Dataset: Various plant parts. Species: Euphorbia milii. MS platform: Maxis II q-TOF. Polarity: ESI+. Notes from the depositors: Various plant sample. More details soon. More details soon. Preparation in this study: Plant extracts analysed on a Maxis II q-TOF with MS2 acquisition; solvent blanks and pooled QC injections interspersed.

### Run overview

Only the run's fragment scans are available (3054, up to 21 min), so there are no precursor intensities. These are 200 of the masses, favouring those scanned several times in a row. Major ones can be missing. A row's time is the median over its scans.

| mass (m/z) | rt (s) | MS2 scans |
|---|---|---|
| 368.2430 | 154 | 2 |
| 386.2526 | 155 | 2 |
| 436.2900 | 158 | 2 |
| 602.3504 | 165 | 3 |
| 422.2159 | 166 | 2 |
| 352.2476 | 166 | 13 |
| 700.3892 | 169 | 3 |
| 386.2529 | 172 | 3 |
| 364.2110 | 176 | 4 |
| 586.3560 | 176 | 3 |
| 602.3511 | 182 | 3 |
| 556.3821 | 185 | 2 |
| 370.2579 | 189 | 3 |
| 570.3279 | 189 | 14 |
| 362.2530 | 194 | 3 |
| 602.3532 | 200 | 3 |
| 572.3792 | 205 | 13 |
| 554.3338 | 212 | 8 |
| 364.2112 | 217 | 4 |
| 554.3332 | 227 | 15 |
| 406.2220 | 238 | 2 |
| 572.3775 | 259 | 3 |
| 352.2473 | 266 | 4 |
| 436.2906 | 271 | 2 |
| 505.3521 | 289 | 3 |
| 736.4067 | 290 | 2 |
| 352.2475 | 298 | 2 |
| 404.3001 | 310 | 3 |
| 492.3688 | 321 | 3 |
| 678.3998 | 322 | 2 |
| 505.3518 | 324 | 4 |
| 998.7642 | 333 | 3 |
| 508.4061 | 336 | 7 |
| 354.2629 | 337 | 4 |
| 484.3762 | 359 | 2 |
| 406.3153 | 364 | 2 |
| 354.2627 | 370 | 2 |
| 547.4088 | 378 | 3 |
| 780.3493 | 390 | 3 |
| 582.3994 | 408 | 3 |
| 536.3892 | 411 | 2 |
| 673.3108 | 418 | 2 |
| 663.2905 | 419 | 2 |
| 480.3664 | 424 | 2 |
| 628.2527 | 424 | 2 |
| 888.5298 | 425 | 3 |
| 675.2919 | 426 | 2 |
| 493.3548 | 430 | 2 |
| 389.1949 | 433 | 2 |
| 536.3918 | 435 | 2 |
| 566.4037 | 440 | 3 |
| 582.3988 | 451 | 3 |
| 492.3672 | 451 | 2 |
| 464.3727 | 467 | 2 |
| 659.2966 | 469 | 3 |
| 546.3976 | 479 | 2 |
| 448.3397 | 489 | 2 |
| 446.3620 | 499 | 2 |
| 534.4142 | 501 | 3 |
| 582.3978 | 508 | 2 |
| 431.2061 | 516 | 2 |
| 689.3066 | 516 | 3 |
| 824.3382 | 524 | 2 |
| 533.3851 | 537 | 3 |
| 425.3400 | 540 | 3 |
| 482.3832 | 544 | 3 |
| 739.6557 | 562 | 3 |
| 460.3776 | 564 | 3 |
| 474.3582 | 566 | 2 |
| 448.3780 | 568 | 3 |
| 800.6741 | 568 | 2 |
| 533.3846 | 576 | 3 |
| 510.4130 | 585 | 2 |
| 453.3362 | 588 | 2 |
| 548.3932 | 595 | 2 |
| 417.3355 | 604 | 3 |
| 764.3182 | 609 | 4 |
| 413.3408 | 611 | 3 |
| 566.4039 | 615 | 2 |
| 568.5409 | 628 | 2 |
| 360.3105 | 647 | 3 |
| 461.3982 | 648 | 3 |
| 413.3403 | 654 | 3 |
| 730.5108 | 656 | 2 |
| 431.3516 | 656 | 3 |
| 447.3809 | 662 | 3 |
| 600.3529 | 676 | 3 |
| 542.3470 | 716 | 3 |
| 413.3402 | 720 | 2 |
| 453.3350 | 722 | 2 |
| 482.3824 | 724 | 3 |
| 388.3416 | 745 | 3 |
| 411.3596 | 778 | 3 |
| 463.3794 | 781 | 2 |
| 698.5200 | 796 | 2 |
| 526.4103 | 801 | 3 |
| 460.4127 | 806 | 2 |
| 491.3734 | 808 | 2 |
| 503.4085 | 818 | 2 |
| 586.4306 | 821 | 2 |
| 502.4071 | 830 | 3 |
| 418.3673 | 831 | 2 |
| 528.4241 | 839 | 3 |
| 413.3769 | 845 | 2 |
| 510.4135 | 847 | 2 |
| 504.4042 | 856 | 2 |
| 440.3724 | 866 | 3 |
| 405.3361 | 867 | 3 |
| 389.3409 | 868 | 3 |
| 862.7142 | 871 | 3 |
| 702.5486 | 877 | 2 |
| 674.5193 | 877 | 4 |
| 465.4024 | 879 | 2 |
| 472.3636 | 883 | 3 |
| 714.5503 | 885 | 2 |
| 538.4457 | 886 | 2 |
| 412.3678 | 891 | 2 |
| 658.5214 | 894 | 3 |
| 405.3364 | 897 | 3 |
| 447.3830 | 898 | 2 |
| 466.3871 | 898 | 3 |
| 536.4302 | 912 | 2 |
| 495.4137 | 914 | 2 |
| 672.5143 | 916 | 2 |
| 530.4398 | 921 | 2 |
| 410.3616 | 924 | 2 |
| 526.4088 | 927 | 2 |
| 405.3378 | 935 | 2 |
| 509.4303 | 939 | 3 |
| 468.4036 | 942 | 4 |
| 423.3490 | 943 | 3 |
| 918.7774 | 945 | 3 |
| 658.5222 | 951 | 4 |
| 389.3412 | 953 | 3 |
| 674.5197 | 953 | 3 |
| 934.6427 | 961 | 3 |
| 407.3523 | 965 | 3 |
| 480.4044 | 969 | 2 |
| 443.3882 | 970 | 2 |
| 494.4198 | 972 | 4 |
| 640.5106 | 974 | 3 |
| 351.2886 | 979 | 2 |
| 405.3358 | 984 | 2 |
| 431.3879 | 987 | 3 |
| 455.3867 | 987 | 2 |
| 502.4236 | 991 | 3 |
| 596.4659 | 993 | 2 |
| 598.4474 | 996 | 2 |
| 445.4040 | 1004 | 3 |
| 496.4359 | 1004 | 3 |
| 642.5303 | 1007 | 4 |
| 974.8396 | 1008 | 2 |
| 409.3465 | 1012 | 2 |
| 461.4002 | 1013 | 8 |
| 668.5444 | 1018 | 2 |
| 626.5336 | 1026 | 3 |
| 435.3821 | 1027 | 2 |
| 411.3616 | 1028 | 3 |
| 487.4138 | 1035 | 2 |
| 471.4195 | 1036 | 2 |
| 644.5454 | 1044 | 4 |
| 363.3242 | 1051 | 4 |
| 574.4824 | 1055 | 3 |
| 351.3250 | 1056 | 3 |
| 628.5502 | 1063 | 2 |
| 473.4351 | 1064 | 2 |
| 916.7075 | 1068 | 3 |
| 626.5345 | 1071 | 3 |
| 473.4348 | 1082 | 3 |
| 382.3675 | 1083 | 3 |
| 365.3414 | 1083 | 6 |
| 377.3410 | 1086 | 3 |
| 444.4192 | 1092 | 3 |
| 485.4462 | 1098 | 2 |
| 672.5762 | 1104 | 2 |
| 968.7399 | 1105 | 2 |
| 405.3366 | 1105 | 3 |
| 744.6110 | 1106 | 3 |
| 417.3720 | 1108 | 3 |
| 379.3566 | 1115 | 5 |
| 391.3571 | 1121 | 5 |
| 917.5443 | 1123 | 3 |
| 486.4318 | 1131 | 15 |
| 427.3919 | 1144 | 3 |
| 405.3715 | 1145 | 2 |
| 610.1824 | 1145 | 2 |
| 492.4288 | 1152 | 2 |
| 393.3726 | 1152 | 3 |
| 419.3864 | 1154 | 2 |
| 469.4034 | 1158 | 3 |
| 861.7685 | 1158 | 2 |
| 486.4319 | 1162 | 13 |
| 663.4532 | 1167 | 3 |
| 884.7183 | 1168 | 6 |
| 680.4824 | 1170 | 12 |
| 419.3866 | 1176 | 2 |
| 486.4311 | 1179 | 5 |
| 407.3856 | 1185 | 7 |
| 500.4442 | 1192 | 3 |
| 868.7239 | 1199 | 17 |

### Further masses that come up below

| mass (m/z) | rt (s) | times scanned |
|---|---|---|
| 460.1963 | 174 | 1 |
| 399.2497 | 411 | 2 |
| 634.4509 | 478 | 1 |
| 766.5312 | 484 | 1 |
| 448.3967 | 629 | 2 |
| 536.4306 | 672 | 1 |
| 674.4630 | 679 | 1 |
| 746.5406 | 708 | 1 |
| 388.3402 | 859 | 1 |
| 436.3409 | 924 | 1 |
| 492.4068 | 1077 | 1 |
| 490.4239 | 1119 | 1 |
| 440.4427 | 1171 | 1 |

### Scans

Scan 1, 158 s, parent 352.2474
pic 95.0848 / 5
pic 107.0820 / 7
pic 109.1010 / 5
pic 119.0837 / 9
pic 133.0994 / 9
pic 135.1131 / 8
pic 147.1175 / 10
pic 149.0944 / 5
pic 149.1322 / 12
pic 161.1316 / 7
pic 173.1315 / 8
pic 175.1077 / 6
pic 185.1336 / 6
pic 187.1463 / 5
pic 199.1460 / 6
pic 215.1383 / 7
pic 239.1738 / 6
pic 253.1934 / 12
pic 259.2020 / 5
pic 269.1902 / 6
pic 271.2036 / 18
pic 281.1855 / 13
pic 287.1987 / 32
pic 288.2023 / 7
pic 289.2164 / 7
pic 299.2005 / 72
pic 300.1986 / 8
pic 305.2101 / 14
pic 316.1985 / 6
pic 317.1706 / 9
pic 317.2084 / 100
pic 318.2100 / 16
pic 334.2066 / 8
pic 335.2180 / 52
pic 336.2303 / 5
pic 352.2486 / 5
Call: Level 3: related to the [M+NH4]+ ion of Isolactarorufin, CC1(C)CC2C(C1)C(C)(O)C13CC1(COC3=O)C2O, with +C5H8 (+68.0626 Da). Ion C20H34NO4+, neutral C20H30O4. Treat the relationship as a lead only.
Fragment ions: 95.0848: C7H11+; 119.0837: C9H11+; 147.1175: C11H15+; 173.1315: C13H17+; 185.1336: C14H17+; 187.1463: C14H19+; 253.1934: C19H25+; 271.2036: C19H27O+; 289.2164: C19H29O2+ (loss of CH5NO2); 299.2005: C20H27O2+ (loss of 2 H2O + NH3); 317.2084: C20H29O3+ (loss of H2O + NH3); 335.2180: C20H31O4+ (loss of NH3); 352.2486: C20H34NO4+ (precursor)

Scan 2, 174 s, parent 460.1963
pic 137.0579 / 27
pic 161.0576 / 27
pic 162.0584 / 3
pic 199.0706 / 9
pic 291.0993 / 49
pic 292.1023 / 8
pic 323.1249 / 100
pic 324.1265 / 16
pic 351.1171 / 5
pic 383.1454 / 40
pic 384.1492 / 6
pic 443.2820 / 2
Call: Tentatively Dimeric coniferyl acetate, COc1cc(C2Oc3c(OC)cc(C=CCOC(C)=O)cc3C2COC(C)=O)ccc1O (C24H26O8, [M+NH4]+).
Ranked candidates for C24H26O8 [M+NH4]+: Dimeric coniferyl acetate, COc1cc(C2Oc3c(OC)cc(C=CCOC(C)=O)cc3C2COC(C)=O)ccc1O 0.57; none of these 0.43
Fragment ions: 137.0579: C8H9O2+; 161.0576: C10H9O2+; 323.1249: C20H19O4+; 383.1454: C22H23O6+ (loss of C2H7NO2)

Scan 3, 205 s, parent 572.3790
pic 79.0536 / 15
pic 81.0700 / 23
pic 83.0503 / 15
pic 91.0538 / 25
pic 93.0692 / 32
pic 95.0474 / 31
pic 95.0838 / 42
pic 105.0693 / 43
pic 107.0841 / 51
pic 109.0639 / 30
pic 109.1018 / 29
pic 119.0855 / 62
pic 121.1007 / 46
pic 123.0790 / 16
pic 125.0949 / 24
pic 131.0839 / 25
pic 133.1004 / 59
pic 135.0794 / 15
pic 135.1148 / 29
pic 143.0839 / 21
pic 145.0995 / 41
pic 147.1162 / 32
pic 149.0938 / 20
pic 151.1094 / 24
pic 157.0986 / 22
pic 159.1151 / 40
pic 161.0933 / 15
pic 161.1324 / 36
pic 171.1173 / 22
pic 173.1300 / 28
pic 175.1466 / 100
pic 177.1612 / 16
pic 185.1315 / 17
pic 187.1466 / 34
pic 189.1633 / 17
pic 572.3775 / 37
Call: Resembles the [M+NH4]+ spectrum of a known compound (C=C1C(OC2OC(CO)C(O)C(O)C2O)CC2C(C)(C)C(O)CCC2(C)C1CCC(C)=CCO, m/z 502.3374); the precursor differs by +C4H6O. So [M+NH4]+ of C30H50O9. The formula is firmer than the structure.
Fragment ions: 79.0536: C6H7+; 81.0700: C6H9+; 91.0538: C7H7+; 93.0692: C7H9+; 95.0838: C7H11+; 105.0693: C8H9+; 107.0841: C8H11+; 109.1018: C8H13+; 119.0855: C9H11+; 125.0949: C8H13O+; 131.0839: C10H11+; 135.1148: C10H15+; 143.0839: C11H11+; 145.0995: C11H13+; 147.1162: C11H15+; 159.1151: C12H15+; 171.1173: C13H15+; 175.1466: C13H19+; 185.1315: C14H17+; 187.1466: C14H19+; 189.1633: C14H21+; 572.3775: C30H54NO9+ (precursor)

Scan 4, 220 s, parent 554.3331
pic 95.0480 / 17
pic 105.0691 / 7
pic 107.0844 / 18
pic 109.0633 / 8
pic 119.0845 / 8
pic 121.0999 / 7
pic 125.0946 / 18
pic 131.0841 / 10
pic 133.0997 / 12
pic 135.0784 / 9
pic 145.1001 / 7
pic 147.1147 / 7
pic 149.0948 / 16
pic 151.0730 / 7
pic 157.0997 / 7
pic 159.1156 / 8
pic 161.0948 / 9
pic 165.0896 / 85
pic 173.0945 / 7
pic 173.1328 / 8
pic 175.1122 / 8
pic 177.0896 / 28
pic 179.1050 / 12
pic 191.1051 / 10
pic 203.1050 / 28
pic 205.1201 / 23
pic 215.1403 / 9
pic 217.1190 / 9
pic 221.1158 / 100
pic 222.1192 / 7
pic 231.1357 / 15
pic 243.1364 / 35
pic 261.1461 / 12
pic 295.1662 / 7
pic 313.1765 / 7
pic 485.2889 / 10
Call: Ion C29H48NO9+, likely [M+NH4]+ of C29H44O9; structure open.
Fragment ions: 95.0480: C6H7O+; 105.0691: C8H9+; 107.0844: C8H11+; 109.0633: C7H9O+; 119.0845: C9H11+; 125.0946: C8H13O+; 131.0841: C10H11+; 135.0784: C9H11O+; 145.1001: C11H13+; 147.1147: C11H15+; 149.0948: C10H13O+; 157.0997: C12H13+; 159.1156: C12H15+; 161.0948: C11H13O+; 165.0896: C10H13O2+; 173.0945: C12H13O+; 173.1328: C13H17+; 175.1122: C12H15O+; 177.0896: C11H13O2+; 179.1050: C11H15O2+; 191.1051: C12H15O2+; 203.1050: C13H15O2+; 205.1201: C13H17O2+; 215.1403: C15H19O+; 221.1158: C13H17O3+; 231.1357: C15H19O2+; 243.1364: C16H19O2+; 261.1461: C16H21O3+; 295.1662: C20H23O2+

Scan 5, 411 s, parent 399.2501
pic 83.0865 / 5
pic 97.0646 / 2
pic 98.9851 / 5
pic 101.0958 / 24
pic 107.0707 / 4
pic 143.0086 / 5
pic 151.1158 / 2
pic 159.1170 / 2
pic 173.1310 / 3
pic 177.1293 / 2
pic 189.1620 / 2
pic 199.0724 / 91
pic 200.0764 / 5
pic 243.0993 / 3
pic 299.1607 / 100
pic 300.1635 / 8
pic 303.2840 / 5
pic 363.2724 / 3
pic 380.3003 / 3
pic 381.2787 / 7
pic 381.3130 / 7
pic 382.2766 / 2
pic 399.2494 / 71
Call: Tentative: Tri(butoxyethyl)phosphate (C18H39O7P, [M+H]+), C(COCCCC)OP(=O)(OCCOCCCC)OCCOCCCC, or a close isomer. Belongs to Organic acids and derivatives > Organic phosphoric acids and derivatives.
Fragment ions: 83.0865: C6H11+; 98.9851: H4O4P+; 101.0958: C6H13O+; 143.0086: C2H8O5P+; 199.0724: C6H16O5P+; 243.0993: C8H20O6P+; 299.1607: C12H28O6P+; 399.2494: C18H40O7P+ (precursor)

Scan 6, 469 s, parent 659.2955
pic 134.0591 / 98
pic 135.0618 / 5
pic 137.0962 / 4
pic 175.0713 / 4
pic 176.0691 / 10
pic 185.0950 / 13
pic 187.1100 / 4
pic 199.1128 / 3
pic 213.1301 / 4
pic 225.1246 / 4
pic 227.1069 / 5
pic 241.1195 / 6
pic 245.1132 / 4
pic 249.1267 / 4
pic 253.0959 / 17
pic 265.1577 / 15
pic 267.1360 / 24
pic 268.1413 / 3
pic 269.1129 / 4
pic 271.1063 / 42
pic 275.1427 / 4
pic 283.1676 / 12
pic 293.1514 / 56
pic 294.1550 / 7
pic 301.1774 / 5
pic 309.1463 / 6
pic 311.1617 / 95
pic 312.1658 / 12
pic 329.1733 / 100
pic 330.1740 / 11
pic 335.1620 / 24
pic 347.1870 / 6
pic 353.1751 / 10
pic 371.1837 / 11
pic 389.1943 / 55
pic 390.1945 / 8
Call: [M+H]+ of C37H42N2O9; a weak lead is Milliamine H, CNc1ccccc1C(=O)Nc1ccccc1C(=O)OC1C(C)C2(O)C(C=C(C)C(O)C3(O)C(=O)C(C)=CC32)C2C(C)(C)C12OC(C)=O or something close to it. Class: Prenol lipids.
Fragment ions: 134.0591: C8H8NO+; 175.0713: C6H11N2O4+; 176.0691: C10H10NO2+; 185.0950: C13H13O+; 227.1069: C15H15O2+; 249.1267: C18H17O+; 253.0959: C15H13N2O2+; 265.1577: C19H21O+; 271.1063: C15H15N2O3+; 347.1870: C20H27O5+; 353.1751: C22H25O4+

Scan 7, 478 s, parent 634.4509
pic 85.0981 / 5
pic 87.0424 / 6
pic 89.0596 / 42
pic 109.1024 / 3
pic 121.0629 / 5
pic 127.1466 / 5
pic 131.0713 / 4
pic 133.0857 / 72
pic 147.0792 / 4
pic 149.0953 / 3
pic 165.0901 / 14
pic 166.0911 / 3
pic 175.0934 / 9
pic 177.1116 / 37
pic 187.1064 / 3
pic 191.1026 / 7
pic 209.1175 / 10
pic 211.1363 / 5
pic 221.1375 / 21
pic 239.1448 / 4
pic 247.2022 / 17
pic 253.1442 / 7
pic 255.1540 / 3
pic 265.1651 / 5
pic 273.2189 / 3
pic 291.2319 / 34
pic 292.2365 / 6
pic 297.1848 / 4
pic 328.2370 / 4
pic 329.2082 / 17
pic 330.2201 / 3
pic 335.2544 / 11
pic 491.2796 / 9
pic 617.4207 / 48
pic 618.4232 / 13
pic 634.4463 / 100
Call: Formula C33H60O10, ion [M+NH4]+. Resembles Nonoxynol-9 (CCCCCCCCCc1ccc(OCCOCCOCCOCCOCCOCCOCCOCCOCCO)cc1) but not peak for peak; possibly an isomer. Class: Benzenoids > Phenol ethers.
Fragment ions: 87.0424: C4H7O2+; 89.0596: C4H9O2+; 121.0629: C8H9O+; 131.0713: C6H11O3+; 147.0792: C10H11O+; 149.0953: C10H13O+; 165.0901: C10H13O2+; 177.1116: C8H17O4+; 209.1175: C12H17O3+; 221.1375: C10H21O5+; 247.2022: C17H27O+; 273.2189: C19H29O+; 291.2319: C19H31O2+; 335.2544: C21H35O3+; 491.2796: C24H43O10+; 617.4207: C33H61O10+ (loss of NH3); 634.4463: C33H64NO10+ (precursor)

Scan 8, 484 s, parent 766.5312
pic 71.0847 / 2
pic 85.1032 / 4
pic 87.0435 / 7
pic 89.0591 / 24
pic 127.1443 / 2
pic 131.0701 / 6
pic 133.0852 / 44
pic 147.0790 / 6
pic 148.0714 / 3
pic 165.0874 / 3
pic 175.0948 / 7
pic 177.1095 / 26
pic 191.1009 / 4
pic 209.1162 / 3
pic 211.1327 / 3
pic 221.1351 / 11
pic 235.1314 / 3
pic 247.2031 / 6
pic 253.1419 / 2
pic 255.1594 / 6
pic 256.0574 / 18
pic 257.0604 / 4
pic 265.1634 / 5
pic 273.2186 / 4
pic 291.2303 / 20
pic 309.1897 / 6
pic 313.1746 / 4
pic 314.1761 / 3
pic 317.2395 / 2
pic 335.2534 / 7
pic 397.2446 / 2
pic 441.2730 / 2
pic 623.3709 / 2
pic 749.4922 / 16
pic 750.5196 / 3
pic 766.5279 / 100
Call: [M+NH4]+ of C39H72O13; a weak lead is CCCCCCCCCc1ccc(OCCOCCOCCOCCOCCOCCOCCOCCOCCOCCOCCOCCO)cc1 or something close to it.
Ranked candidates for C39H72O13 [M+NH4]+: CCCCCCCCCc1ccc(OCCOCCOCCOCCOCCOCCOCCOCCOCCOCCOCCOCCO)cc1 0.14; CCCCCCC(C)(C)c1ccc(OCCOCCOCCOCCOCCOCCOCCOCCOCCOCCOCCOCCO)cc1 0.13; none of these 0.73
Fragment ions: 71.0847: C5H11+; 87.0435: C4H7O2+; 89.0591: C4H9O2+; 131.0701: C6H11O3+; 147.0790: C10H11O+; 175.0948: C8H15O4+; 209.1162: C12H17O3+; 211.1327: C12H19O3+; 235.1314: C14H19O3+; 247.2031: C17H27O+; 253.1419: C14H21O4+; 255.1594: C14H23O4+; 265.1634: C12H25O6+; 273.2186: C19H29O+; 291.2303: C19H31O2+; 309.1897: C14H29O7+; 314.1761: C19H24NO3+; 335.2534: C21H35O3+; 397.2446: C18H37O9+; 441.2730: C20H41O10+; 766.5279: C39H76NO13+ (precursor)

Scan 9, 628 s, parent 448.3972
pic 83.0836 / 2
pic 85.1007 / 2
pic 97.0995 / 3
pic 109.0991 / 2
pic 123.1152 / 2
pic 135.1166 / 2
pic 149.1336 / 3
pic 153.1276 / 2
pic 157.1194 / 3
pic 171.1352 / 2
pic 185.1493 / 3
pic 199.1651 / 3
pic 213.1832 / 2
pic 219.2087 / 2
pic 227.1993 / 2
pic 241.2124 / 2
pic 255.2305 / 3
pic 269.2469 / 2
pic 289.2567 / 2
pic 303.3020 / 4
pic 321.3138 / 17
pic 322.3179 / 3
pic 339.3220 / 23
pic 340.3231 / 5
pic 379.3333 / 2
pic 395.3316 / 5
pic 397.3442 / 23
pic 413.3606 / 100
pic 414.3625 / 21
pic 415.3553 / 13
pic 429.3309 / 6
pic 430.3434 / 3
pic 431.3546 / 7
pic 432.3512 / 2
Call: Likely the lipid MG 22:0;O (C25H50O5, [M+NH4]+).
Fragment ions: 321.3138: C22H41O+; 339.3220: C22H43O2+; 413.3606: C25H49O4+ (loss of H2O + NH3)

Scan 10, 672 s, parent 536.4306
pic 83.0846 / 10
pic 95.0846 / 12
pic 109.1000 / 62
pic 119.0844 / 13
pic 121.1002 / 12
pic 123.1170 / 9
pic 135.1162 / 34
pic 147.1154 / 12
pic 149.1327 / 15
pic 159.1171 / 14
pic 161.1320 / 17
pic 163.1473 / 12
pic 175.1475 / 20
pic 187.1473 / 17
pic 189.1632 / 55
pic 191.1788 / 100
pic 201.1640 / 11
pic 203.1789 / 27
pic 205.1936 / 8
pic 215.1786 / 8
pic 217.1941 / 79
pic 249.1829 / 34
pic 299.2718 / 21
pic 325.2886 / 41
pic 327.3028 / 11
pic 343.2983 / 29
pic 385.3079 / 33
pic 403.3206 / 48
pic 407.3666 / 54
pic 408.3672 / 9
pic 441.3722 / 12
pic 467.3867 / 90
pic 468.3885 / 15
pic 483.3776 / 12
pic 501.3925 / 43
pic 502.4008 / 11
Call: [M+NH4]+ of C32H54O5; a weak lead is Aglaiabbreviatin F, CC(=O)OC1CCC2(C)C(CCC3(C)C2CCC2C(C(C)(O)CC=CC(C)(C)OO)CCC23C)C1(C)C or something close to it. Class: Prenol lipids.
Ranked candidates for C32H54O5 [M+NH4]+: Aglaiabbreviatin F, CC(=O)OC1CCC2(C)C(CCC3(C)C2CCC2C(C(C)(O)CC=CC(C)(C)OO)CCC23C)C1(C)C 0.33; none of these 0.67
Fragment ions: 83.0846: C6H11+; 95.0846: C7H11+; 109.1000: C8H13+; 119.0844: C9H11+; 123.1170: C9H15+; 135.1162: C10H15+; 147.1154: C11H15+; 159.1171: C12H15+; 163.1473: C12H19+; 175.1475: C13H19+; 187.1473: C14H19+; 189.1632: C14H21+; 191.1788: C14H23+; 201.1640: C15H21+; 203.1789: C15H23+; 205.1936: C15H25+; 215.1786: C16H23+; 217.1941: C16H25+; 249.1829: C16H25O2+; 299.2718: C22H35+; 327.3028: C24H39+; 343.2983: C24H39O+; 403.3206: C26H43O3+; 407.3666: C30H47+; 441.3722: C30H49O2+; 483.3776: C32H51O3+ (loss of 2 H2O + NH3); 501.3925: C32H53O4+ (loss of H2O + NH3)

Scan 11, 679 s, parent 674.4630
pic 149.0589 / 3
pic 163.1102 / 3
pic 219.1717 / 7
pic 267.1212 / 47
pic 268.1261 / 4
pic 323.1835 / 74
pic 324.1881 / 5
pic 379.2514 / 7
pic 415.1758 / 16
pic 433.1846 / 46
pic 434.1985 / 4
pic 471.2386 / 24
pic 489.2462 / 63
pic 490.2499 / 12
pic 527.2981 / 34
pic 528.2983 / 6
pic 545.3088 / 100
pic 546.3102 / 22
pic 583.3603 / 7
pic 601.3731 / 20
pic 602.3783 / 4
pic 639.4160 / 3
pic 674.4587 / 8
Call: [M+NH4]+ of C39H60O8; a weak lead is CC(C)(C)c1cc(CCC(=O)OCC(CO)(CO)COC(=O)CCc2cc(C(C)(C)C)c(O)c(C(C)(C)C)c2)cc(C(C)(C)C)c1O or something close to it. Class: Benzene and substituted derivatives.
Ranked candidates for C39H60O8 [M+NH4]+: CC(C)(C)c1cc(CCC(=O)OCC(CO)(CO)COC(=O)CCc2cc(C(C)(C)C)c(O)c(C(C)(C)C)c2)cc(C(C)(C)C)c1O 0.43; none of these 0.57
Fragment ions: 219.1717: C15H23O+; 267.1212: C14H19O5+; 323.1835: C18H27O5+; 433.1846: C23H29O8+; 489.2462: C27H37O8+; 545.3088: C31H45O8+; 601.3731: C35H53O8+ (loss of C4H11N); 674.4587: C39H64NO8+ (precursor)

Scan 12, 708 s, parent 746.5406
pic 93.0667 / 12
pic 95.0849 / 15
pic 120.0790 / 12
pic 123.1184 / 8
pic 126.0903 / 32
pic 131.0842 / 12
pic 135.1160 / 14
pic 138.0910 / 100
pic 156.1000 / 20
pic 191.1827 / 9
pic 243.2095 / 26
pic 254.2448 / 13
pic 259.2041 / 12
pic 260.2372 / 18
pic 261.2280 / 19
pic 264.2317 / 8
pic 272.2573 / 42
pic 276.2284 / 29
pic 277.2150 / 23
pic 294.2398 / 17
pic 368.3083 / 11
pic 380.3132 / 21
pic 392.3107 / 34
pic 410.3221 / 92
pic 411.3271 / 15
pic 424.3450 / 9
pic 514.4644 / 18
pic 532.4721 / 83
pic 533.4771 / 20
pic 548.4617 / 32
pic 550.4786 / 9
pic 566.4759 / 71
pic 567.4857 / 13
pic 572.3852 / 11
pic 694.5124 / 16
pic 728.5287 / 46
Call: A weak lead: HexCer 34:2;O5, C40H75NO11, [M+H]+.
Fragment ions: 95.0849: C7H11+; 120.0790: C8H10N+; 123.1184: C9H15+; 126.0903: C7H12NO+; 131.0842: C10H11+; 135.1160: C10H15+; 138.0910: C8H12NO+; 156.1000: C8H14NO2+; 243.2095: C18H27+; 254.2448: C16H32NO+; 259.2041: C18H27O+; 260.2372: C18H30N+; 264.2317: C17H30NO+; 272.2573: C16H34NO2+; 277.2150: C18H29O2+; 294.2398: C18H32NO2+; 380.3132: C23H42NO3+; 410.3221: C24H44NO4+; 424.3450: C25H46NO4+; 532.4721: C34H62NO3+; 548.4617: C34H62NO4+; 550.4786: C34H64NO4+; 566.4759: C34H64NO5+; 694.5124: C36H72NO11+ (loss of C4H4); 728.5287: C40H74NO10+ (loss of H2O)

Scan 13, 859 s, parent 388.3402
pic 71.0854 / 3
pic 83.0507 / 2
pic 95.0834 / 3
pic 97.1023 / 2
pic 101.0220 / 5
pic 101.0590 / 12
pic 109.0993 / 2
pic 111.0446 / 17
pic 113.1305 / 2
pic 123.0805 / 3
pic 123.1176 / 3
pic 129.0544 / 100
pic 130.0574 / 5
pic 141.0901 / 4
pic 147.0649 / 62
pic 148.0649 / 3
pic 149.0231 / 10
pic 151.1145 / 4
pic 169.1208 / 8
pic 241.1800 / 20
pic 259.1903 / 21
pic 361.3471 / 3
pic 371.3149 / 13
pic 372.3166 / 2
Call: Likely Di(2-ethylhexyl) adipate, CCCCC(CC)COC(=O)CCCCC(=O)OCC(CC)CCCC (C22H42O4, [M+NH4]+). Class: Fatty Acyls.
Ranked candidates for C22H42O4 [M+NH4]+: Di(2-ethylhexyl) adipate, CCCCC(CC)COC(=O)CCCCC(=O)OCC(CC)CCCC 0.71; Dioctyl adipate, CCCCCCCCOC(=O)CCCCC(=O)OCCCCCCCC 0.13; bis(6-methylheptyl) hexanedioate, CC(C)CCCCCOC(=O)CCCCC(=O)OCCCCCC(C)C 0.03; bis(2,2,4-trimethylpentyl) hexanedioate, CC(C)CC(C)(C)COC(=O)CCCCC(=O)OCC(C)(C)CC(C)C 0.03; none of these 0.10
Fragment ions: 101.0220: C4H5O3+; 101.0590: C5H9O2+; 111.0446: C6H7O2+; 129.0544: C6H9O3+; 147.0649: C6H11O4+; 169.1208: C10H17O2+; 259.1903: C14H27O4+ from *OC(=O)CCCCC(=O)OCC(CC)CCCC; 371.3149: C22H43O4+ (loss of NH3)

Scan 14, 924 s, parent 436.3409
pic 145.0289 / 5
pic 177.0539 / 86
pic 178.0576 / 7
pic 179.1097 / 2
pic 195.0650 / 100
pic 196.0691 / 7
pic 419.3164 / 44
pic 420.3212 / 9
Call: [M+NH4]+ of C26H42O4: hexadecyl (E)-3-(4-hydroxy-3-methoxyphenyl)prop-2-enoate, CCCCCCCCCCCCCCCCOC(=O)C=Cc1ccc(O)c(OC)c1, or an isomer much like it. Class: Cinnamic acids and derivatives.
Ranked candidates for C26H42O4 [M+NH4]+: hexadecyl (E)-3-(4-hydroxy-3-methoxyphenyl)prop-2-enoate, CCCCCCCCCCCCCCCCOC(=O)C=Cc1ccc(O)c(OC)c1 0.30; 3-(4-hexadecoxy-3-methoxyphenyl)prop-2-enoic acid, CCCCCCCCCCCCCCCCOc1ccc(C=CC(=O)O)cc1OC 0.04; none of these 0.66
Fragment ions: 145.0289: C9H5O2+; 177.0539: C10H9O3+; 195.0650: C10H11O4+; 419.3164: C26H43O4+ (loss of NH3)

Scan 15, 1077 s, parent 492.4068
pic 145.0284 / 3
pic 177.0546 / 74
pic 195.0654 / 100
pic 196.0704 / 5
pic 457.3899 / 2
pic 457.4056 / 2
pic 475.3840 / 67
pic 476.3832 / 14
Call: [M+NH4]+ of C30H50O4; a weak lead is icosyl (E)-3-(4-hydroxy-3-methoxyphenyl)prop-2-enoate, CCCCCCCCCCCCCCCCCCCCOC(=O)C=Cc1ccc(O)c(OC)c1 or something close to it. Class: Cinnamic acids and derivatives. This scan alone may not settle the call.
Fragment ions: 177.0546: C10H9O3+; 195.0654: C10H11O4+

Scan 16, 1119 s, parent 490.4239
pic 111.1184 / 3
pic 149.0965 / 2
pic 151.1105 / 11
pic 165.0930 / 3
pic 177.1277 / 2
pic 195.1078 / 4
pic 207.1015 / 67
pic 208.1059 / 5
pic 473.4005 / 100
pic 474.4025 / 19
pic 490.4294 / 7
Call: Likely alpha-TOCHOPHERYL ACETATE, CC(=O)Oc1c(C)c(C)c2c(c1C)CCC(C)(CCCC(C)CCCC(C)CCCC(C)C)O2 or a close isomer (C31H52O3, [M+NH4]+). Class: Prenol lipids.
Fragment ions: 151.1105: C10H15O+; 207.1015: C12H15O3+; 473.4005: C31H53O3+ (loss of NH3); 490.4294: C31H56NO3+ (precursor)

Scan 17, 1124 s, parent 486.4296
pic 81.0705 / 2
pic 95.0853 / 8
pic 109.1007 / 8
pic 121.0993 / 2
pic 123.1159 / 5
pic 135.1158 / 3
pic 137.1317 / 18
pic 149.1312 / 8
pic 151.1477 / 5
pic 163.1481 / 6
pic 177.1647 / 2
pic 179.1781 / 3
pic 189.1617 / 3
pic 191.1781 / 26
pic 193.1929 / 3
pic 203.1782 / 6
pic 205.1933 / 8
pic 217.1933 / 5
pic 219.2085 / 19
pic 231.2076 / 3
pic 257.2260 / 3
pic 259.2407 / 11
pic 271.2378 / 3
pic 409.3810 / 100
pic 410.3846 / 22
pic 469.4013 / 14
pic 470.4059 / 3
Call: Ion C32H56NO2+, likely [M+NH4]+ of C32H52O2; structure open. Class: Prenol lipids.
Ranked candidates for C32H52O2 [M+NH4]+: lupeol acetate, C=C(C)C1CCC2(C)CCC3(C)C(CCC4C5(C)CCC(OC(C)=O)C(C)(C)C5CCC43C)C12 0.19; taraxasterol acetate, C=C1CCC2(C)CCC3(C)C(CCC4C5(C)CCC(OC(C)=O)C(C)(C)C5CCC43C)C2C1C 0.12; Germanicol acetate, CC(=O)OC1CCC2(C)C(CCC3(C)C2CCC2C4=CC(C)(C)CCC4(C)CCC23C)C1(C)C 0.09; none of these 0.60
Fragment ions: 95.0853: C7H11+; 109.1007: C8H13+; 123.1159: C9H15+; 137.1317: C10H17+; 151.1477: C11H19+; 163.1481: C12H19+; 191.1781: C14H23+; 203.1782: C15H23+; 205.1933: C15H25+; 217.1933: C16H25+; 219.2085: C16H27+; 259.2407: C19H31+; 409.3810: C30H49+ (loss of C2H7NO2); 469.4013: C32H53O2+ (loss of NH3)

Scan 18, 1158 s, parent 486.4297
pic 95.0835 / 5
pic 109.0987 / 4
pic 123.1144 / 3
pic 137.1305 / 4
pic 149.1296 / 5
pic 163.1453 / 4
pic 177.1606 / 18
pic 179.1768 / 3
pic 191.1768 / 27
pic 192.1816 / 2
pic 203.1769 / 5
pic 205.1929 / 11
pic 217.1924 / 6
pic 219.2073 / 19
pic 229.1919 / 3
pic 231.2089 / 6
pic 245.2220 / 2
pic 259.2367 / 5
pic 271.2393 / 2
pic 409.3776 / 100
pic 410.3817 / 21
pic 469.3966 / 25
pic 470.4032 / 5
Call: Ion C32H56NO2+, likely [M+NH4]+ of C32H52O2; structure open. Class: Prenol lipids.
Ranked candidates for C32H52O2 [M+NH4]+: lupeol acetate, C=C(C)C1CCC2(C)CCC3(C)C(CCC4C5(C)CCC(OC(C)=O)C(C)(C)C5CCC43C)C12 0.19; taraxasterol acetate, C=C1CCC2(C)CCC3(C)C(CCC4C5(C)CCC(OC(C)=O)C(C)(C)C5CCC43C)C2C1C 0.12; Germanicol acetate, CC(=O)OC1CCC2(C)C(CCC3(C)C2CCC2C4=CC(C)(C)CCC4(C)CCC23C)C1(C)C 0.09; none of these 0.60
Fragment ions: 95.0835: C7H11+; 191.1768: C14H23+; 203.1769: C15H23+; 205.1929: C15H25+; 217.1924: C16H25+; 231.2089: C17H27+; 409.3776: C30H49+ (loss of C2H7NO2); 470.4032: C31H52NO2+ (loss of CH4)

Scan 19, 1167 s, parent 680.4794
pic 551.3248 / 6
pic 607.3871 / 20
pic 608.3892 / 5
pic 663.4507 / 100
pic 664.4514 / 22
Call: Tentatively Tris(2,4-di-tert-butylphenyl)phosphate, CC(C)(C)c1ccc(OP(=O)(Oc2ccc(C(C)(C)C)cc2C(C)(C)C)Oc2ccc(C(C)(C)C)cc2C(C)(C)C)c(C(C)(C)C)c1 (C42H63O4P, [M+NH4]+). This scan alone may not settle the call.
Ranked candidates for C42H63O4P [M+NH4]+: Tris(2,4-di-tert-butylphenyl)phosphate, CC(C)(C)c1ccc(OP(=O)(Oc2ccc(C(C)(C)C)cc2C(C)(C)C)Oc2ccc(C(C)(C)C)cc2C(C)(C)C)c(C(C)(C)C)c1 0.70; none of these 0.30
Fragment ions: 551.3248: C34H48O4P+; 607.3871: C38H56O4P+ (loss of C4H11N); 663.4507: C42H64O4P+ (loss of NH3)

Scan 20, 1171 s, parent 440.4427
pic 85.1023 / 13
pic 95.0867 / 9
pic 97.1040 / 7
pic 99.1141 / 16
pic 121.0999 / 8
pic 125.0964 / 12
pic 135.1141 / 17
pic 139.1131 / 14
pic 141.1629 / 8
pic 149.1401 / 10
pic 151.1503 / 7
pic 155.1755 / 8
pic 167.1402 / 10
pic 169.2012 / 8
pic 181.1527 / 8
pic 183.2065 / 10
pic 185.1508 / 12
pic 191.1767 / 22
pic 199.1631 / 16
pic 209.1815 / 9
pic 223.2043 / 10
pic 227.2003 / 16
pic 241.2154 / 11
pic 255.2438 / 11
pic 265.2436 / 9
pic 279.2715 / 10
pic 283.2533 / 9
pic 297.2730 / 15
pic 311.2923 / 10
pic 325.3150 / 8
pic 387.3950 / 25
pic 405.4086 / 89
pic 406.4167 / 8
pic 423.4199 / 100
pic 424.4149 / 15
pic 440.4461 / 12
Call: Likely the lipid FA 28:1 (C28H54O2, [M+NH4]+).
Fragment ions: 85.1023: C6H13+; 95.0867: C7H11+; 125.0964: C8H13O+; 139.1131: C9H15O+; 141.1629: C10H21+; 223.2043: C15H27O+; 227.2003: C14H27O2+; 241.2154: C15H29O2+; 311.2923: C20H39O2+; 387.3950: C28H51+ (loss of 2 H2O + NH3); 405.4086: C28H53O+ (loss of H2O + NH3); 423.4199: C28H55O2+ (loss of NH3); 424.4149: C27H54NO2+ (loss of CH4); 440.4461: C28H58NO2+ (precursor)

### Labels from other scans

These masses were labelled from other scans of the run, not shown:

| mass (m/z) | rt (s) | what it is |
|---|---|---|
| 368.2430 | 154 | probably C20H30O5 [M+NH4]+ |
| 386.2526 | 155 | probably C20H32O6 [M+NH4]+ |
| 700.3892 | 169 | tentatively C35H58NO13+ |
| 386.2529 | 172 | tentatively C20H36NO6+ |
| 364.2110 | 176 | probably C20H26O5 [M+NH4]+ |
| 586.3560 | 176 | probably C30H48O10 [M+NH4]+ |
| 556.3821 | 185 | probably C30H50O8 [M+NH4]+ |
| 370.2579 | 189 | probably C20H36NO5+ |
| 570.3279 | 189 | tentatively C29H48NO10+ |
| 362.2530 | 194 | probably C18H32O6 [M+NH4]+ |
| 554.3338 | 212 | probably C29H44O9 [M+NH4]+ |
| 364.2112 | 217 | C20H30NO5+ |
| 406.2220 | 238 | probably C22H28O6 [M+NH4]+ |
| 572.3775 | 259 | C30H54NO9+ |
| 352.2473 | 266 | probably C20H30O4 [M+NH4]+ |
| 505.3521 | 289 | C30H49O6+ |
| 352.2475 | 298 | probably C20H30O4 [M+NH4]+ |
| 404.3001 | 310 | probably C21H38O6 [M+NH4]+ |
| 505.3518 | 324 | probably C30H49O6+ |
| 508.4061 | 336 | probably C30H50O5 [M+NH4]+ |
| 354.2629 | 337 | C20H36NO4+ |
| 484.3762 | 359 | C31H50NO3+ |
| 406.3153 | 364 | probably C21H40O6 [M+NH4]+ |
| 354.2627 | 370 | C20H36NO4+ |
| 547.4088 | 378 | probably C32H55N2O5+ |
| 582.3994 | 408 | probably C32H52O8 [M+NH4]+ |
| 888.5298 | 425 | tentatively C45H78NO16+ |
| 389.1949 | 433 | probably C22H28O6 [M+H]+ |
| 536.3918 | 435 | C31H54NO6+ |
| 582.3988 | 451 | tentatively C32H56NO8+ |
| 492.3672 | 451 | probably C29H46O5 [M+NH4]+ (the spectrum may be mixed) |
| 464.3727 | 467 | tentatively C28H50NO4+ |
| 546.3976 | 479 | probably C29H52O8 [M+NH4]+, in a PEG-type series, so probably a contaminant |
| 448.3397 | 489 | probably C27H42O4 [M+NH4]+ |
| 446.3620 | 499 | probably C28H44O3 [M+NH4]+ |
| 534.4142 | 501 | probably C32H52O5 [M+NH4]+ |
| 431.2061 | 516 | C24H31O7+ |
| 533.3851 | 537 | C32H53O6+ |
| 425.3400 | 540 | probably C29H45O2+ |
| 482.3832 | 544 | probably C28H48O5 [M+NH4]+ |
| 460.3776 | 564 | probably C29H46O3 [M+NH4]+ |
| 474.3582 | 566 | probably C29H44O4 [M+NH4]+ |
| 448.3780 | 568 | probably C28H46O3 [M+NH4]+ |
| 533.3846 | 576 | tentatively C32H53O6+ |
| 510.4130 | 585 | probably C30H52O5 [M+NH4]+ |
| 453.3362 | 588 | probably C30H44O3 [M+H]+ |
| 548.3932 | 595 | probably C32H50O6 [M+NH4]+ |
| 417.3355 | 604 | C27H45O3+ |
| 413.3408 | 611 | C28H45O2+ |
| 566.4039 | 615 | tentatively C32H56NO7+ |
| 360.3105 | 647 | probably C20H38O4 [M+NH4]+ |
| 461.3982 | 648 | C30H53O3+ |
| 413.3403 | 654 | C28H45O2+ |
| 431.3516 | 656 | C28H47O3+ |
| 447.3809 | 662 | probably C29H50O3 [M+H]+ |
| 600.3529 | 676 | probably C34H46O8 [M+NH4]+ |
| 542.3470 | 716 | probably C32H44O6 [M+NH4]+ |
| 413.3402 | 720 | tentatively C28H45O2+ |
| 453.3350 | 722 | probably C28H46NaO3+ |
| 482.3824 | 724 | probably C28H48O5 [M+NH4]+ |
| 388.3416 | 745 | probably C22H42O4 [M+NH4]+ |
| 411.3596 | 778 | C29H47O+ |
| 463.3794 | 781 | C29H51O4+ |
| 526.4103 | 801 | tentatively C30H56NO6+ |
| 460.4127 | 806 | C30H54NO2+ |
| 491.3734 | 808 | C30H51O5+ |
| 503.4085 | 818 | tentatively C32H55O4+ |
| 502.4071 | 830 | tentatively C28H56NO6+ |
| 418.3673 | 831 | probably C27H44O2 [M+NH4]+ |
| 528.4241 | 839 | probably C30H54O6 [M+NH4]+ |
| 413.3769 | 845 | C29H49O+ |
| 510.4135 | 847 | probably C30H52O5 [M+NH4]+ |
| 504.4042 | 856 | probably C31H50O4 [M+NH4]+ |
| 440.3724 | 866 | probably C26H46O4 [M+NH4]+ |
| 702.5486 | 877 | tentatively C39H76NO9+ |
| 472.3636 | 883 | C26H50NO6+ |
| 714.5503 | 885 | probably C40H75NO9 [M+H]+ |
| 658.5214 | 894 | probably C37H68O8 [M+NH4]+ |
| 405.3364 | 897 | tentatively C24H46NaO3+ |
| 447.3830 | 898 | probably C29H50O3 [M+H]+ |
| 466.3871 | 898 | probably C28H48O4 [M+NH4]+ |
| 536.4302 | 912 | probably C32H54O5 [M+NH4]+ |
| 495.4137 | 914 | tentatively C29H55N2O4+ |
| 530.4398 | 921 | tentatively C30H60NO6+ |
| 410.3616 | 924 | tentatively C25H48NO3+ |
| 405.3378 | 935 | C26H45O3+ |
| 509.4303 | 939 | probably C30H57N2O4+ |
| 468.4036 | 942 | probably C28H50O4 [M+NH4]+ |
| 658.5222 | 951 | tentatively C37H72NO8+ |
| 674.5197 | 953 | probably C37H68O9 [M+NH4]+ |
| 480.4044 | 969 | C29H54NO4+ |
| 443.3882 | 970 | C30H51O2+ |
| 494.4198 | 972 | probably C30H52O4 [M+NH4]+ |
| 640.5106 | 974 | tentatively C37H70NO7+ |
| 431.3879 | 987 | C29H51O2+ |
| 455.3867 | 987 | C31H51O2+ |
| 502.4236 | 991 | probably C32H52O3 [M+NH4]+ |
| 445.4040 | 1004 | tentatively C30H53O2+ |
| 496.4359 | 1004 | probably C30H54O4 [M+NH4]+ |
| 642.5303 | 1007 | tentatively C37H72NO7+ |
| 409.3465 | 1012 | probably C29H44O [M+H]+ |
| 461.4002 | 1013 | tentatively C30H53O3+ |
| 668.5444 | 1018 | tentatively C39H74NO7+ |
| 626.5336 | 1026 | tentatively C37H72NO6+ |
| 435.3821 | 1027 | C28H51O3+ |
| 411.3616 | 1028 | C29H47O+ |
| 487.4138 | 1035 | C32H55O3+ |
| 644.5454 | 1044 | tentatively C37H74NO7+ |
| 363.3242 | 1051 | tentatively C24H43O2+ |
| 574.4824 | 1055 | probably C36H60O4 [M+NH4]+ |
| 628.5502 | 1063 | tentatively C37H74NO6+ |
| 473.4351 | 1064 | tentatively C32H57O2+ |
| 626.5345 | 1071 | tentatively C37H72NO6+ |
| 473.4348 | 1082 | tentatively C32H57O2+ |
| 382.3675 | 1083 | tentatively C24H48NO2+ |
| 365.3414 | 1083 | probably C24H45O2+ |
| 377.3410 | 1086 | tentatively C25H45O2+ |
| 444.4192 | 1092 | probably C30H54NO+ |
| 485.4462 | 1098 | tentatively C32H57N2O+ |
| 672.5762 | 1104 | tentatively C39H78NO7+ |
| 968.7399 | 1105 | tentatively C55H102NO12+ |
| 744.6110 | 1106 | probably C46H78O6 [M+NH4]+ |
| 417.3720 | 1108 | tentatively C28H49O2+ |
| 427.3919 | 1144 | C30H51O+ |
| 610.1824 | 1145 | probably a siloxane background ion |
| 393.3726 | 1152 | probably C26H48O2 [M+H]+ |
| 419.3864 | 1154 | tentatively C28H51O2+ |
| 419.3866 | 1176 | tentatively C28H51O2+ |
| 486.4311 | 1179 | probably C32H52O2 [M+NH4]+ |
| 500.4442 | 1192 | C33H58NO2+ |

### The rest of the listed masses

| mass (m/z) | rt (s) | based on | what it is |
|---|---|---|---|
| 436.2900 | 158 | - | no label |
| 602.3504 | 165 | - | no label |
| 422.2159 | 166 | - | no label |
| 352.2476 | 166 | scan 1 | probably C20H30O4 [M+NH4]+ |
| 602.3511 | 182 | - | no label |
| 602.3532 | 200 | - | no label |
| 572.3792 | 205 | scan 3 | probably C30H50O9 [M+NH4]+ |
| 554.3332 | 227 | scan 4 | probably C29H44O9 [M+NH4]+ |
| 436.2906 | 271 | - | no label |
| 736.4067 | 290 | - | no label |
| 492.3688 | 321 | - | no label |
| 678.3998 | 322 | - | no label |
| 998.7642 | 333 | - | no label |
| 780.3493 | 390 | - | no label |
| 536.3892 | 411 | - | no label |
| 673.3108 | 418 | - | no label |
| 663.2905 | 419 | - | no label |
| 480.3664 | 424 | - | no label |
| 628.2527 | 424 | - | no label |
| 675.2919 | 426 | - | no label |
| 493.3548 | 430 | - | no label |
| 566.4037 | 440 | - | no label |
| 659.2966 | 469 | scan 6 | tentatively Milliamine H or an isomer, C37H42N2O9 [M+H]+ |
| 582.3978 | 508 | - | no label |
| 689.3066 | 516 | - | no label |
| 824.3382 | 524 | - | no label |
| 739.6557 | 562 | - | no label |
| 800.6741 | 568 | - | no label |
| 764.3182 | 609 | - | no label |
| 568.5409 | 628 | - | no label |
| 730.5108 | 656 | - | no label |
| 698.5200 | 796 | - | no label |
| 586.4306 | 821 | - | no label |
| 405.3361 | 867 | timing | probably [M+H-H2O]+ of the molecule that gives 440.3724 (C26H46O4) |
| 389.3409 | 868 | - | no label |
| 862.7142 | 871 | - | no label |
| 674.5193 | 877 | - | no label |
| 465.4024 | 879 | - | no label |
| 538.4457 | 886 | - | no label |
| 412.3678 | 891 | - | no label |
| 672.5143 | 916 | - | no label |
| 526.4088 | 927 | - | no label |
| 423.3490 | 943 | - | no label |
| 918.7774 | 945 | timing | probably [2M+NH4]+ of the molecule that gives 468.4036 (C28H50O4) |
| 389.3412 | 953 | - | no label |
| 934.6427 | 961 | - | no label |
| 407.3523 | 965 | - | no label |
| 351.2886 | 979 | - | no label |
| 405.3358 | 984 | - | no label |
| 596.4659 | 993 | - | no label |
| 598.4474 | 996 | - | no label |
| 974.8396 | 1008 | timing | probably [2M+NH4]+ of the molecule that gives 496.4359 (C30H54O4) |
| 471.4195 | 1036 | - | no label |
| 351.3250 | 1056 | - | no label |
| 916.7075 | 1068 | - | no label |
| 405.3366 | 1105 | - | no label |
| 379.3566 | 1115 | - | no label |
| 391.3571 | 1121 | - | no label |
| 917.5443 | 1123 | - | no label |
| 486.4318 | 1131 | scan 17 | probably C32H52O2 [M+NH4]+ |
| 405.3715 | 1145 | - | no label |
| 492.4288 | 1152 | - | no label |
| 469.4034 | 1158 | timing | probably [M+H]+ of the molecule that gives 486.4319 (C32H52O2) |
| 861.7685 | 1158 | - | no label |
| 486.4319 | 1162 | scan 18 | probably C32H52O2 [M+NH4]+ |
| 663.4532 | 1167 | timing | probably [M+H]+ of the molecule that gives 680.4824 (tentatively Tris(2,4-di-tert-butylphenyl)phosphate), usually a lab contaminant |
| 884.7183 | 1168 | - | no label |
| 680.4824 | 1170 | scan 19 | tentatively Tris(2,4-di-tert-butylphenyl)phosphate, C42H63O4P [M+NH4]+, usually a lab contaminant |
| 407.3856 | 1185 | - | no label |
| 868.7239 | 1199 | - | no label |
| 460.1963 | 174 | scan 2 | tentatively Dimeric coniferyl acetate, C24H26O8 [M+NH4]+ |
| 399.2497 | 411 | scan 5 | tentatively Tri(butoxyethyl)phosphate or an isomer, C18H39O7P [M+H]+, usually a lab contaminant |
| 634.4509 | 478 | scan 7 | tentatively Nonoxynol-9 or an isomer, C33H60O10 [M+NH4]+, usually a lab contaminant |
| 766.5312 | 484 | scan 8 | tentatively CCCCCCCCCc1ccc(OCCOCCOCCOCCOCCOCCOCCOCCOCCOCCOCCOCCO)cc1 or an isomer, C39H72O13 [M+NH4]+, usually a lab contaminant |
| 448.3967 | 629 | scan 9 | likely MG 22:0;O, C25H50O5 [M+NH4]+ |
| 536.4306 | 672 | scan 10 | tentatively Aglaiabbreviatin F or an isomer, C32H54O5 [M+NH4]+ |
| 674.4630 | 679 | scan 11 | tentatively CC(C)(C)c1cc(CCC(=O)OCC(CO)(CO)COC(=O)CCc2cc(C(C)(C)C)c(O)c(C(C)(C)C)c2)cc(C(C)(C)C)c1O or an isomer, C39H60O8 [M+NH4]+, usually a lab contaminant |
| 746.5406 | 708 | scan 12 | tentatively HexCer 34:2;O5, C40H75NO11 [M+H]+ |
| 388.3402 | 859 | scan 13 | likely Di(2-ethylhexyl) adipate, C22H42O4 [M+NH4]+, usually a lab contaminant |
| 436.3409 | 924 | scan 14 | hexadecyl (E)-3-(4-hydroxy-3-methoxyphenyl)prop-2-enoate or an isomer, C26H42O4 [M+NH4]+ |
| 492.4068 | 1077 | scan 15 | tentatively icosyl (E)-3-(4-hydroxy-3-methoxyphenyl)prop-2-enoate or an isomer, C30H50O4 [M+NH4]+ |
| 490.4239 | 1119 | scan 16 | likely alpha-TOCHOPHERYL ACETATE or an isomer, C31H52O3 [M+NH4]+ |
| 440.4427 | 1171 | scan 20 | likely FA 28:1, C28H54O2 [M+NH4]+ |

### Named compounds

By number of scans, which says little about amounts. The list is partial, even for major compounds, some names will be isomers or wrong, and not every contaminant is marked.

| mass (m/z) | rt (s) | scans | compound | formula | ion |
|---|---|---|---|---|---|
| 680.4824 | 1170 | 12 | tentatively Tris(2,4-di-tert-butylphenyl)phosphate, usually a lab contaminant | C42H63O4P | [M+NH4]+ |
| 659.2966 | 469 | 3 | tentatively Milliamine H or an isomer | C37H42N2O9 | [M+H]+ |
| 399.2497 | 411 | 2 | tentatively Tri(butoxyethyl)phosphate or an isomer, usually a lab contaminant | C18H39O7P | [M+H]+ |
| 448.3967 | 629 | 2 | likely MG 22:0;O | C25H50O5 | [M+NH4]+ |
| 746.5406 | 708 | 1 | tentatively HexCer 34:2;O5 | C40H75NO11 | [M+H]+ |
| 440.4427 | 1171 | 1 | likely FA 28:1 | C28H54O2 | [M+NH4]+ |
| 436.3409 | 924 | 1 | hexadecyl (E)-3-(4-hydroxy-3-methoxyphenyl)prop-2-enoate or an isomer | C26H42O4 | [M+NH4]+ |
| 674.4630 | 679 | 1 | tentatively CC(C)(C)c1cc(CCC(=O)OCC(CO)(CO)COC(=O)CCc2cc(C(C)(C)C)c(O)c(C(C)(C)C)c2)cc(C(C)(C)C)c1O or an isomer, usually a lab contaminant | C39H60O8 | [M+NH4]+ |
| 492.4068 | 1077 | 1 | tentatively icosyl (E)-3-(4-hydroxy-3-methoxyphenyl)prop-2-enoate or an isomer | C30H50O4 | [M+NH4]+ |
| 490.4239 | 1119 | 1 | likely alpha-TOCHOPHERYL ACETATE or an isomer | C31H52O3 | [M+NH4]+ |
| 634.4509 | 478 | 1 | tentatively Nonoxynol-9 or an isomer, usually a lab contaminant | C33H60O10 | [M+NH4]+ |
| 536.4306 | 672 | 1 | tentatively Aglaiabbreviatin F or an isomer | C32H54O5 | [M+NH4]+ |
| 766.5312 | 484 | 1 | tentatively CCCCCCCCCc1ccc(OCCOCCOCCOCCOCCOCCOCCOCCOCCOCCOCCOCCO)cc1 or an isomer, usually a lab contaminant | C39H72O13 | [M+NH4]+ |
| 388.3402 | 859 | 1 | likely Di(2-ethylhexyl) adipate, usually a lab contaminant | C22H42O4 | [M+NH4]+ |
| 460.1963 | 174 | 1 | tentatively Dimeric coniferyl acetate | C24H26O8 | [M+NH4]+ |